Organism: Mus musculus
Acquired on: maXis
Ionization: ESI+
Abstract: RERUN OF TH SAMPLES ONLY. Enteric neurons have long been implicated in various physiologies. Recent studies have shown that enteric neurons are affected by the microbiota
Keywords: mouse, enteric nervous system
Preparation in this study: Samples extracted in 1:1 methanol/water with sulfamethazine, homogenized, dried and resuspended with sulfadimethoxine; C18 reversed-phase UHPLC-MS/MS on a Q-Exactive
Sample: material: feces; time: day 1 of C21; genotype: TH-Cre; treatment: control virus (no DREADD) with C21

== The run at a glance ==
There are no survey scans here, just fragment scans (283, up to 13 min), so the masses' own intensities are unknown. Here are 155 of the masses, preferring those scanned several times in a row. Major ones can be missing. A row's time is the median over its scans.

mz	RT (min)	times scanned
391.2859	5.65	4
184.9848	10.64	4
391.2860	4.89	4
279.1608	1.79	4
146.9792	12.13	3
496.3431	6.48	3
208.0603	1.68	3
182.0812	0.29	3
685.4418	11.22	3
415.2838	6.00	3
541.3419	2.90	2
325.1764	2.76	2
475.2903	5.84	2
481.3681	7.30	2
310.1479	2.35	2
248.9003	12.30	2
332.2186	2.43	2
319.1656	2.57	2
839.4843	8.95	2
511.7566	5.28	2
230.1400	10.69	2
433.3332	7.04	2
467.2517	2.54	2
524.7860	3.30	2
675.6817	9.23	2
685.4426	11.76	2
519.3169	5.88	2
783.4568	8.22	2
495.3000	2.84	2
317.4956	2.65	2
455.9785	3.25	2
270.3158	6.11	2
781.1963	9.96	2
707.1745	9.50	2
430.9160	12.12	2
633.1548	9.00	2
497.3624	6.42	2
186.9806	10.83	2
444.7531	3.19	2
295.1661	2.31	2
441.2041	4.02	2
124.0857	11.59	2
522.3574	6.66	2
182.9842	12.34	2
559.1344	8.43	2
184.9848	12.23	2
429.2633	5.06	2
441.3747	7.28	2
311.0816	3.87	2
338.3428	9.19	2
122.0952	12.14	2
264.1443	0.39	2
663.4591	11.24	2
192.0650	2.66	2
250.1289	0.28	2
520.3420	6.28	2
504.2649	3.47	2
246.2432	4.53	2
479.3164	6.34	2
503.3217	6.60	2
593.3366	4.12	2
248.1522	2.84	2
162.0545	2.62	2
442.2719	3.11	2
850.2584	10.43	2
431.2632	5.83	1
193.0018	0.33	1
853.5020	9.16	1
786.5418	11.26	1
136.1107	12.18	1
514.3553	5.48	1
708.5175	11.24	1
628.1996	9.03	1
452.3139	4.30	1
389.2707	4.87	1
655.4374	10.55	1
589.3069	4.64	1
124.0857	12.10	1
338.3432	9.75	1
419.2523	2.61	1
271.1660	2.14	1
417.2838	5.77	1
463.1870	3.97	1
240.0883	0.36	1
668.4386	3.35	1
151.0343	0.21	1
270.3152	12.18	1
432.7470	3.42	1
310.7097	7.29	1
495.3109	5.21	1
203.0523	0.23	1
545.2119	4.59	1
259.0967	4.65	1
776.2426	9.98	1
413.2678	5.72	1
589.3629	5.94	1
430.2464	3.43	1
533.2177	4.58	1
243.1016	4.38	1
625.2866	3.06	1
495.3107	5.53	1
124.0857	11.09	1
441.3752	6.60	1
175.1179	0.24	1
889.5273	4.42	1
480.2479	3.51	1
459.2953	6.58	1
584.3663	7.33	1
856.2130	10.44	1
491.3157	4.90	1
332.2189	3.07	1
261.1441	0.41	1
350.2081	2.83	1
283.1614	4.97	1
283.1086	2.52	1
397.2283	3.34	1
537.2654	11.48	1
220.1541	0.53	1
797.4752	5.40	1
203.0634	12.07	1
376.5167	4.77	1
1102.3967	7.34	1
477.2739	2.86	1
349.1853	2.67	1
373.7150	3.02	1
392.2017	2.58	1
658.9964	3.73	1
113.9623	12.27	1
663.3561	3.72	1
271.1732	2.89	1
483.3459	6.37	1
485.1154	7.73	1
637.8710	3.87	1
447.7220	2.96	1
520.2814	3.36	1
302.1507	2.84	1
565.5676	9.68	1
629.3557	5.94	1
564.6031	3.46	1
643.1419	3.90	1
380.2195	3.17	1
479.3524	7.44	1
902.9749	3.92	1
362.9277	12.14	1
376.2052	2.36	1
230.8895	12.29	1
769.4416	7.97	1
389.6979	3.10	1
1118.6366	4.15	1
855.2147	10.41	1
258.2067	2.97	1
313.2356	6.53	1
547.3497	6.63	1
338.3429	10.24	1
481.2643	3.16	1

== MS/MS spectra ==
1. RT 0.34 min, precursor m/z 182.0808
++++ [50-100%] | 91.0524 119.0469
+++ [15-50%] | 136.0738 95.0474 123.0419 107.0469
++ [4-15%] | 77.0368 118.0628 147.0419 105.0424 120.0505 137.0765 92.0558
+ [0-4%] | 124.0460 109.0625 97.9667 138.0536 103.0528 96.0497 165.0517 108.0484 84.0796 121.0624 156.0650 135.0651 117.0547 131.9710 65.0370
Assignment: Assigned ions: 136.0738 C8H10NO+, 119.0469 C8H7O+, 91.0524 C7H7+. [M+H]+, C9H11NO3, c1cc(O)ccc1CC(N)C(=O)O, Tyrosine [level 2]. Compound class: Carboxylic acids and derivatives.

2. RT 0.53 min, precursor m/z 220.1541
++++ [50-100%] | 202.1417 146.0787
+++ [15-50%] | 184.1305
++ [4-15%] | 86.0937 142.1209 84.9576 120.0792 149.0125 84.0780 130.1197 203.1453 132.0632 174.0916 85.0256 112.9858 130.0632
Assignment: Assigned ions: 202.1417 C10H20NO3+, 184.1305 C10H18NO2+, 146.0787 C6H12NO3+, 142.1209 C8H16NO+, 132.0632 C5H10NO3+, 120.0792 C8H10N+. Tentatively Miglustat, CCCCN1CC(O)C(O)C(O)C1CO (C10H21NO4, [M+H]+). Estimated probability 0.50.
Ranked candidates for C10H21NO4 [M+H]+:
Miglustat, CCCCN1CC(O)C(O)C(O)C1CO, p=0.50
CCCCCN1CC(O)C(O)C(O)C1O (in silico), p=0.04
something else, p=0.46

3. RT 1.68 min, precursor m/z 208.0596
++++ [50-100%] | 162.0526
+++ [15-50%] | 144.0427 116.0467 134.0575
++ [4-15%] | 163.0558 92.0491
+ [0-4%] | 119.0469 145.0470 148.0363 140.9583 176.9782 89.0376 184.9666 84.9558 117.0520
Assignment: Fragment formulas: 162.0526 C9H8NO2+, 144.0427 C9H6NO+, 134.0575 C8H8NO+. C10H10NO4+; most likely C10H9NO4 as [M+H]+. No structure assigned. Estimated probability 1.00. Likely class: Indoles and derivatives.
Ranked candidates for C10H9NO4 [M+H]+:
2-(7-hydroxy-2-oxo-1,3-dihydroindol-3-yl)acetic acid, O=C(O)CC1C(=O)Nc2c(O)cccc21, p=0.14
2-(6-hydroxy-2-oxo-1,3-dihydroindol-3-yl)acetic acid, O=C(O)CC1C(=O)Nc2cc(O)ccc21, p=0.05
2-(5-hydroxy-2-oxo-1,3-dihydroindol-3-yl)acetic acid, O=C(O)CC1C(=O)Nc2ccc(O)cc21 (in silico), p=0.03
something else, p=0.78

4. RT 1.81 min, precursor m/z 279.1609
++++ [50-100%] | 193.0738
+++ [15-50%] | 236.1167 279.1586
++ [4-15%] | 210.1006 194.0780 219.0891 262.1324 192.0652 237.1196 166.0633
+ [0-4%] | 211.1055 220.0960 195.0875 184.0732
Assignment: Fragment formulas: 236.1167 C15H14N3+, 219.0891 C15H11N2+, 210.1006 C13H12N3+, 193.0738 C13H9N2+. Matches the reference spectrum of DREADD agonist 21. Formula C17H18N4, ion [M+H]+, structure c1ccc2c(c1)N=C(N1CCNCC1)c1ccccc1N2.

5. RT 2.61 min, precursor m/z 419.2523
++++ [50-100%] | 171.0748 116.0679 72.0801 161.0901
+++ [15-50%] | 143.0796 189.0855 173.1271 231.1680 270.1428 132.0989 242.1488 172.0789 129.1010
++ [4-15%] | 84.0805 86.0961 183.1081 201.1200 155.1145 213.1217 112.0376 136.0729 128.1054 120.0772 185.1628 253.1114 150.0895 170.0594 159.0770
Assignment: Tentatively CC(C)CC(NC(=O)C(NC(=O)C(NC(=O)C(N)CO)C(C)O)C(C)C)C(=O)O or a related isomer (C18H34N4O7, [M+H]+). Estimated probability 0.51.
Ranked candidates for C18H34N4O7 [M+H]+:
CC(C)CC(NC(=O)C(NC(=O)C(NC(=O)C(N)CO)C(C)O)C(C)C)C(=O)O, p=0.22
CCC(C)C(NC(=O)C(NC(=O)C(NC(=O)C(N)CO)C(C)O)C(C)C)C(=O)O (in silico), p=0.04
something else, p=0.74

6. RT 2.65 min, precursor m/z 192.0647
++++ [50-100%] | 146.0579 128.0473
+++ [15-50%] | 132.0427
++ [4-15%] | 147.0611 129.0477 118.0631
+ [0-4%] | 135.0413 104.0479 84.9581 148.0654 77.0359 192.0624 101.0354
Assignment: The precursor loses CH2O2 (formic acid (or H2O + CO)) to 146.0579, C2H4O2 (acetic acid) to 132.0427. [M+H]+ of (2-oxo-2,3-dihydro-1H-indol-3-yl)acetic acid (C10H9NO3); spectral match. O=C(O)CC1C(O)=Nc2ccccc21. (Organoheterocyclic compounds / Indoles and derivatives)

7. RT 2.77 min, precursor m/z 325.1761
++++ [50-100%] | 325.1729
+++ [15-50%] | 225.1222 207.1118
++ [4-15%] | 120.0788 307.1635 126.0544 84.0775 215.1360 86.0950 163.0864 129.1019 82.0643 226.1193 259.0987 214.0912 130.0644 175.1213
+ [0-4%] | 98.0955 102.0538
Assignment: C16H25N2O5+; most likely C16H24N2O5 as [M+H]+. No structure assigned. This scan alone may not settle the call. Estimated probability 0.72.

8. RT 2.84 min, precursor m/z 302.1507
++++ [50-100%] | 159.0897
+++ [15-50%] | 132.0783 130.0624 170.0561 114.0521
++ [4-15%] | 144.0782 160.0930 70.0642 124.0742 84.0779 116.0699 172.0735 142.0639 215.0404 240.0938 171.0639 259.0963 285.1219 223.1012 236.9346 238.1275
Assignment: Assigned ions: 159.0897 C10H11N2+, 144.0782 C10H10N+, 132.0783 C9H10N+, 70.0642 C4H8N+. [M+H]+ of C16H19N3O3; probably trp-pro, NC(Cc1c[nH]c2ccccc12)C(=O)N1CCCC1C(=O)O or a near isomer. Estimated probability 0.83. Likely class: Carboxylic acids and derivatives.

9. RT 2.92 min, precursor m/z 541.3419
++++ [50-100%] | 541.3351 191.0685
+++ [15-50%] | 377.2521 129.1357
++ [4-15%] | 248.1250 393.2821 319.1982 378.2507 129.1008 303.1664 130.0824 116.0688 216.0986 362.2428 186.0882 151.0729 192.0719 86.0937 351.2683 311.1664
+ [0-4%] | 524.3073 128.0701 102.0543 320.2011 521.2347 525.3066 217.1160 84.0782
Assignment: C30H45N4O5+; most likely C30H44N4O5 as [M+H]+. No structure assigned. Estimated probability 0.90.

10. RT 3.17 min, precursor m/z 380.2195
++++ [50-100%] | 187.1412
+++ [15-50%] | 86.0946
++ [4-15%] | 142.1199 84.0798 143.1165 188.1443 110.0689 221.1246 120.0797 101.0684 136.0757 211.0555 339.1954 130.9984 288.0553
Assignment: Fragment formulas: 187.1412 C9H19N2O2+, 142.1199 C8H16NO+, 86.0946 C5H12N+, 84.0798 C5H10N+. Tentatively Thr-Ile-Phe, CCC(C)C(NC(=O)C(N)C(C)O)C(=O)NC(Cc1ccccc1)C(=O)O or a related isomer (C19H29N3O5, [M+H]+). Estimated probability 0.52. Likely class: Polypeptides.
Ranked candidates for C19H29N3O5 [M+H]+:
Thr-Ile-Phe, CCC(C)C(NC(=O)C(N)C(C)O)C(=O)NC(Cc1ccccc1)C(=O)O, p=0.44
Thr-Leu-Phe, CC(C)CC(NC(=O)C(N)C(C)O)C(=O)NC(Cc1ccccc1)C(=O)O, p=0.07
something else, p=0.49

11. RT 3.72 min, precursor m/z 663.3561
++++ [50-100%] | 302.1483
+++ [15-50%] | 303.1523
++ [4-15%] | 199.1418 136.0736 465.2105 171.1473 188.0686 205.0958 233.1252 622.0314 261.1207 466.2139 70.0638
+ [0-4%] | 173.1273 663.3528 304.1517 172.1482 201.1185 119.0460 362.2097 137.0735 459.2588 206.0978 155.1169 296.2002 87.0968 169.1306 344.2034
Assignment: Fragment formulas: 465.2105 C25H29N4O5+, 199.1418 C10H19N2O2+, 171.1473 C9H19N2O+, 136.0736 C8H10NO+. [M+H]+ of C35H46N6O7; probably Tynorphin, CC(C)C(N)C(=O)NC(C(=O)NC(Cc1ccc(O)cc1)C(=O)N1CCCC1C(=O)NC(Cc1c[nH]c2ccccc12)C(=O)O)C(C)C or a near isomer. Estimated probability 0.75. Likely class: Polypeptides.

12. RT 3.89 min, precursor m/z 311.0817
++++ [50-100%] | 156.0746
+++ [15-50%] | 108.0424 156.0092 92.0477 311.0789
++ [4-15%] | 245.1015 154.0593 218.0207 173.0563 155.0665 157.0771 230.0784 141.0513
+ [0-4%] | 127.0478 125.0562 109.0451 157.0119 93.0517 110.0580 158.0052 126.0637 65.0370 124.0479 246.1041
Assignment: Assigned ions: 156.0746 C6H10N3O2+, 156.0092 C6H6NO2S+, 108.0424 C6H6NO+. [M+H]+ of Sulfadimethoxine (C12H14N4O4S); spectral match. COc1cc(NS(=O)(=O)c2ccc(N)cc2)nc(OC)n1 The isomer Sulfadoxine (COc1ncnc(NS(=O)(=O)c2ccc(N)cc2)c1OC) fits about as well. Compound class: Benzene and substituted derivatives.

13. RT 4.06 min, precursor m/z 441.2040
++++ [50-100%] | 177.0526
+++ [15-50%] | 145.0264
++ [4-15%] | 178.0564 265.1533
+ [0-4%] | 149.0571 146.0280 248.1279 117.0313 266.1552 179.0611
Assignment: Assigned product ions: 177.0526 C10H9O3+, 145.0264 C9H5O2+. C24H28N2O6, seen as [M+H]+. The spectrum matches Diferuloyl putrescine, C(=O)(C=Cc1ccc(O)c(OC)c1)NCCCCNC(=O)C=Cc1ccc(O)c(OC)c1 (MSI level 2). Class: Benzenoids / Phenols.

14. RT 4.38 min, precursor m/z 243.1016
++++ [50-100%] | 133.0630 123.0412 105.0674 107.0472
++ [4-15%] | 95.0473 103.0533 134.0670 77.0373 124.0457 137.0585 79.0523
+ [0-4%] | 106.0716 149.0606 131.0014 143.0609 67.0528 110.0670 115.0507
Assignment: Neutral formula C15H14O3 ([M+H]+); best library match Equol, SMILES Oc1ccc(C2COc3cc(O)ccc3C2)cc1. Compound class: Isoflavonoids.

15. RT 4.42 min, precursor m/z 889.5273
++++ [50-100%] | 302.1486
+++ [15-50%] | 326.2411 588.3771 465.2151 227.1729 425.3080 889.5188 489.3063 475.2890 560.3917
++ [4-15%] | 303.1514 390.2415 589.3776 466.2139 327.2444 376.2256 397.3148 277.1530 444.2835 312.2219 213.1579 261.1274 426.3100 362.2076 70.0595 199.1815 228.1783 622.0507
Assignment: Assigned product ions: 390.2415 C15H32N7O5+, 376.2256 C14H30N7O5+, 326.2411 C17H32N3O3+, 312.2219 C11H30N5O5+, 277.1530 C15H21N2O3+, 227.1729 C12H23N2O2+. Tentatively CC(C)CC(N)C(=O)NC(CC(C)C)C(=O)NC(C(=O)NC(C(=O)NC(Cc1ccc(O)cc1)C(=O)N1CCCC1C(=O)NC(Cc1c[nH]c2ccccc12)C(=O)O)C(C)C)C(C)C or a related isomer (C47H68N8O9, [M+H]+). Estimated probability 0.65. Likely class: Polypeptides.

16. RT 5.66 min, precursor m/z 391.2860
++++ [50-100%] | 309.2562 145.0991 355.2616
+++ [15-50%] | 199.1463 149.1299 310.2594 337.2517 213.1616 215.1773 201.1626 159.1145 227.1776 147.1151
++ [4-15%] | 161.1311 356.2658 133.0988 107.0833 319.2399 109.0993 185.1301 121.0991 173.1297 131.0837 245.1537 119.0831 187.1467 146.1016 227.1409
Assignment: Assigned product ions: 199.1463 C15H19+, 149.1299 C11H17+, 145.0991 C11H13+. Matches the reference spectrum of 12-Ketolithocholic acid. Formula C24H38O4, ion [M+H]+, structure CC(CCC(=O)O)C1CCC2C3CCC4CC(O)CCC4(C)C3CC(=O)C12C. Class: Lipids and lipid-like molecules / Steroids and steroid derivatives.

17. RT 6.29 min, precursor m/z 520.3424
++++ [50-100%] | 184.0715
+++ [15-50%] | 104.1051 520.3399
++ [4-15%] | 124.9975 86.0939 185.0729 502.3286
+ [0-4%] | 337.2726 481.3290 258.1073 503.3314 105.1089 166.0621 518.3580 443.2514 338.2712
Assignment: Fragment formulas: 184.0715 C5H15NO4P+, 124.9975 C2H6O4P+, 104.1051 C5H14NO+. [M+H]+ of LPC 18:2, C26H50NO7P (rule-based lipid annotation).

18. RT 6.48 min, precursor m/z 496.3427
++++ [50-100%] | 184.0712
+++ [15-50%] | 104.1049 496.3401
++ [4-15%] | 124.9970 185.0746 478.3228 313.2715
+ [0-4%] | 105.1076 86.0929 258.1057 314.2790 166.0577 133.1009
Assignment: Fragment formulas: 478.3228 C24H49NO6P+, 313.2715 C19H37O3+, 184.0712 C5H15NO4P+, 104.1049 C5H14NO+. LPC 16:0, C24H50NO7P, [M+H]+; lysophosphatidylcholine by its class-specific fragments.

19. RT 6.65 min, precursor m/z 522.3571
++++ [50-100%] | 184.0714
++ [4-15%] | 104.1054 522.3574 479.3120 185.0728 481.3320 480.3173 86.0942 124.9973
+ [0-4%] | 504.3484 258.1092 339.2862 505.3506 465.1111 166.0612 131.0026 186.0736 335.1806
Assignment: [M+H]+ of LPC 18:1, C26H52NO7P (rule-based lipid annotation).

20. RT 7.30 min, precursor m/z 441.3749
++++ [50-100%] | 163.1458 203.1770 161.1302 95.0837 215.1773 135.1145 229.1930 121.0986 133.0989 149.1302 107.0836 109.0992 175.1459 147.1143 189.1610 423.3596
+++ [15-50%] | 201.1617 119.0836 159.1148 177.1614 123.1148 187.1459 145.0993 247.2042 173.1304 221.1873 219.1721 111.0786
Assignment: Peaks explained: 203.1770 C15H23+, 163.1458 C12H19+. [M+H]+, C30H48O2, C1(C)(C)C=CC2(C)CCC3(C)C(=CCC4C5(C)CCC(O)C(C)(CO)C5CCC43C)C2C1, Soyaspongenol C [level 2]. (Prenol lipids)

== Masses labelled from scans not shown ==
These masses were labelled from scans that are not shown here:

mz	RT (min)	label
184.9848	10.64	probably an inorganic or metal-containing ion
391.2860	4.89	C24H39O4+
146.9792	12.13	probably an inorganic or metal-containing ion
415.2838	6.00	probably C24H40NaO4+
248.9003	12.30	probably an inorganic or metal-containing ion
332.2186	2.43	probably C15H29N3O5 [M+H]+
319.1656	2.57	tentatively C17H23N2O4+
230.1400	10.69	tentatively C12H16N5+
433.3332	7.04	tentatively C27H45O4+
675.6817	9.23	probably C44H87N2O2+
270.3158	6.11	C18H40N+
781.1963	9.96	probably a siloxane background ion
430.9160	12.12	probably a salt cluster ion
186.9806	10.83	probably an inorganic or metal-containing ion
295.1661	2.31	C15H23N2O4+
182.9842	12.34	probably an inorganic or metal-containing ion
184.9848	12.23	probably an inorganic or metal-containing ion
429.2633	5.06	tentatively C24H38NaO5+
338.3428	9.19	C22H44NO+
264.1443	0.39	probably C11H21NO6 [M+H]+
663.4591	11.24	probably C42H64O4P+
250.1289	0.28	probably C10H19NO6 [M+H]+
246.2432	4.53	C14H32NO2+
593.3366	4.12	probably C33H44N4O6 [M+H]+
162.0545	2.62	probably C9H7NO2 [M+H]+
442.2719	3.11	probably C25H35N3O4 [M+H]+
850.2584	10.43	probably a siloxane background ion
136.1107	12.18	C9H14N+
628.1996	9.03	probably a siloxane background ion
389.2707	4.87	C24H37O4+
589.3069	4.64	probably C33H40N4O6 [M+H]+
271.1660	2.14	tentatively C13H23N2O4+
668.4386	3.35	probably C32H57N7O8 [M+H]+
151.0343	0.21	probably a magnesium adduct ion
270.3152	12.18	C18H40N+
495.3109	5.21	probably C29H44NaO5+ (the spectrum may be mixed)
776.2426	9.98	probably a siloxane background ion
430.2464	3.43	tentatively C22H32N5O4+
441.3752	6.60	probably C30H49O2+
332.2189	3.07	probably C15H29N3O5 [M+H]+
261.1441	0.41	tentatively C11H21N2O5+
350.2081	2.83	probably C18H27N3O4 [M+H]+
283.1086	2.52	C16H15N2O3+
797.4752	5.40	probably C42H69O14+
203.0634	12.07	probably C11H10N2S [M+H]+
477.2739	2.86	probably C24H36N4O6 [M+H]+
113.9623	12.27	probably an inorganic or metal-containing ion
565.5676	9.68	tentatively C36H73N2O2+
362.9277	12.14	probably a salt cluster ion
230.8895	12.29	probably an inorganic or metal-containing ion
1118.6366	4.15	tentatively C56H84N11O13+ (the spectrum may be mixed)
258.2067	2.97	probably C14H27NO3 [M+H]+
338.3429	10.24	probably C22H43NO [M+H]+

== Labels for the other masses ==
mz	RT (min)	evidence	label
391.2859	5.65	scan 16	putatively 12-Ketolithocholic acid, C24H38O4 [M+H]+
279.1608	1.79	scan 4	putatively DREADD agonist 21, C17H18N4 [M+H]+
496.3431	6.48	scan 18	LPC 16:0, C24H50NO7P [M+H]+
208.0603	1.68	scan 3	probably C10H9NO4 [M+H]+
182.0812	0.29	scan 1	putatively Tyrosine, C9H11NO3 [M+H]+
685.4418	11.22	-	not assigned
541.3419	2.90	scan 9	probably C30H44N4O5 [M+H]+
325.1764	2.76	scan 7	probably C16H24N2O5 [M+H]+
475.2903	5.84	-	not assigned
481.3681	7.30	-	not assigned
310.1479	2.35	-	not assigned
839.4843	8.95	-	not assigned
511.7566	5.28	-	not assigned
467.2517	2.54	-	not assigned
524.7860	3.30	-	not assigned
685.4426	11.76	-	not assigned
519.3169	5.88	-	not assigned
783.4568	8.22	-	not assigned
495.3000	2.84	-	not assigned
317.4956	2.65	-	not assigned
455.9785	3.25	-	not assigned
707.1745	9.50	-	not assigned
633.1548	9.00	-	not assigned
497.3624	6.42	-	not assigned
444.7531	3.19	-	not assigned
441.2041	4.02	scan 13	putatively Diferuloyl putrescine, C24H28N2O6 [M+H]+
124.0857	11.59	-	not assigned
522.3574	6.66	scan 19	LPC 18:1, C26H52NO7P [M+H]+
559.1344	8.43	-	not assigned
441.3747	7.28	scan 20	putatively Soyaspongenol C, C30H48O2 [M+H]+
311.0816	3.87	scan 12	putatively Sulfadimethoxine or an isomer, C12H14N4O4S [M+H]+, often an added standard
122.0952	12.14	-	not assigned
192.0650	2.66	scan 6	putatively (2-oxo-2,3-dihydro-1H-indol-3-yl)acetic acid, C10H9NO3 [M+H]+
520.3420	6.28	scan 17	LPC 18:2, C26H50NO7P [M+H]+
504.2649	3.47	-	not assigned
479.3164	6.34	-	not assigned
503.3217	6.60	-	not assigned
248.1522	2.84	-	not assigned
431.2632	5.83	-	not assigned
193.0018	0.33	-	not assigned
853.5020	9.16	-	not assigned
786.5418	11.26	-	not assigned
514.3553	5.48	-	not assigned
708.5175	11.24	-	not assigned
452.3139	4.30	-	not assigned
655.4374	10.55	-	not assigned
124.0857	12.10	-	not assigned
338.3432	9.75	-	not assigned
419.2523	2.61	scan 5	tentatively CC(C)CC(NC(=O)C(NC(=O)C(NC(=O)C(N)CO)C(C)O)C(C)C)C(=O)O or an isomer, C18H34N4O7 [M+H]+
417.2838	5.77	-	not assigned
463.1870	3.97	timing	probably [M+Na]+ of the molecule that gives 441.2041 (putatively Diferuloyl putrescine)
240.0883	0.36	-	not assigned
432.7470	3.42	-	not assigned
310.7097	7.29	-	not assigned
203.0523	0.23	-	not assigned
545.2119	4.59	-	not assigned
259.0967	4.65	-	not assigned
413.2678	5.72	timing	probably [M+Na]+ of the molecule that gives 391.2859 (putatively 12-Ketolithocholic acid)
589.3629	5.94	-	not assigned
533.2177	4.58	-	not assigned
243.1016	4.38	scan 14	putatively Equol, C15H14O3 [M+H]+
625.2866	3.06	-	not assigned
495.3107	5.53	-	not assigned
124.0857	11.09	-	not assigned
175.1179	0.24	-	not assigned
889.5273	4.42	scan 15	tentatively CC(C)CC(N)C(=O)NC(CC(C)C)C(=O)NC(C(=O)NC(C(=O)NC(Cc1ccc(O)cc1)C(=O)N1CCCC1C(=O)NC(Cc1c[nH]c2ccccc12)C(=O)O)C(C)C)C(C)C or an isomer, C47H68N8O9 [M+H]+
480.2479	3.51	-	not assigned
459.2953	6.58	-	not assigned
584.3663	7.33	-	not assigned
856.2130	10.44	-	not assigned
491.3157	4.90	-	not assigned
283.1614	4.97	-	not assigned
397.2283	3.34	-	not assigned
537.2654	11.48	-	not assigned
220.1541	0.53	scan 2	tentatively Miglustat, C10H21NO4 [M+H]+
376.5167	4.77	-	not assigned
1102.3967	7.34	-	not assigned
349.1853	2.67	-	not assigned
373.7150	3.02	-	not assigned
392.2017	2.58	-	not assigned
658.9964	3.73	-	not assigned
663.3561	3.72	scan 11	likely Tynorphin or an isomer, C35H46N6O7 [M+H]+
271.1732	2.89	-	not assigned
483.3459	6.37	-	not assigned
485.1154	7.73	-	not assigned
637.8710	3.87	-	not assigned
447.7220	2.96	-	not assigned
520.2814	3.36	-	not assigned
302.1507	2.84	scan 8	likely trp-pro or an isomer, C16H19N3O3 [M+H]+
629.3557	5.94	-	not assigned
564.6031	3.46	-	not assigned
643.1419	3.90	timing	probably [2M+Na]+ of the molecule that gives 311.0816 (putatively Sulfadimethoxine or an isomer), often an added standard
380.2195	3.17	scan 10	tentatively Thr-Ile-Phe or an isomer, C19H29N3O5 [M+H]+
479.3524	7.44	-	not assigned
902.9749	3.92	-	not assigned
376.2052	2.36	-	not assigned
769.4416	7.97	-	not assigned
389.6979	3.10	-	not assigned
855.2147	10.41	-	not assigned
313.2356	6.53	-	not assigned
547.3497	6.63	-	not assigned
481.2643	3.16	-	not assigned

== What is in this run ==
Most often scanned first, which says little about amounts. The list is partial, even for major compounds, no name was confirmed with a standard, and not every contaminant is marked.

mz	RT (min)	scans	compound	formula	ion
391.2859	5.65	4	putatively 12-Ketolithocholic acid	C24H38O4	[M+H]+
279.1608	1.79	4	putatively DREADD agonist 21	C17H18N4	[M+H]+
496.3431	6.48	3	LPC 16:0	C24H50NO7P	[M+H]+
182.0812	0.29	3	putatively Tyrosine	C9H11NO3	[M+H]+
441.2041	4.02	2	putatively Diferuloyl putrescine	C24H28N2O6	[M+H]+
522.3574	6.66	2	LPC 18:1	C26H52NO7P	[M+H]+
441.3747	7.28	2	putatively Soyaspongenol C	C30H48O2	[M+H]+
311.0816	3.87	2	putatively Sulfadimethoxine or an isomer, often an added standard	C12H14N4O4S	[M+H]+
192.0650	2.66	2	putatively (2-oxo-2,3-dihydro-1H-indol-3-yl)acetic acid	C10H9NO3	[M+H]+
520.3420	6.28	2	LPC 18:2	C26H50NO7P	[M+H]+
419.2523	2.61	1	tentatively CC(C)CC(NC(=O)C(NC(=O)C(NC(=O)C(N)CO)C(C)O)C(C)C)C(=O)O or an isomer	C18H34N4O7	[M+H]+
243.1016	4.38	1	putatively Equol	C15H14O3	[M+H]+
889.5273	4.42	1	tentatively CC(C)CC(N)C(=O)NC(CC(C)C)C(=O)NC(C(=O)NC(C(=O)NC(Cc1ccc(O)cc1)C(=O)N1CCCC1C(=O)NC(Cc1c[nH]c2ccccc12)C(=O)O)C(C)C)C(C)C or an isomer	C47H68N8O9	[M+H]+
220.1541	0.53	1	tentatively Miglustat	C10H21NO4	[M+H]+
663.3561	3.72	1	likely Tynorphin or an isomer	C35H46N6O7	[M+H]+
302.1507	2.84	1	likely trp-pro or an isomer	C16H19N3O3	[M+H]+
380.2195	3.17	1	tentatively Thr-Ile-Phe or an isomer	C19H29N3O5	[M+H]+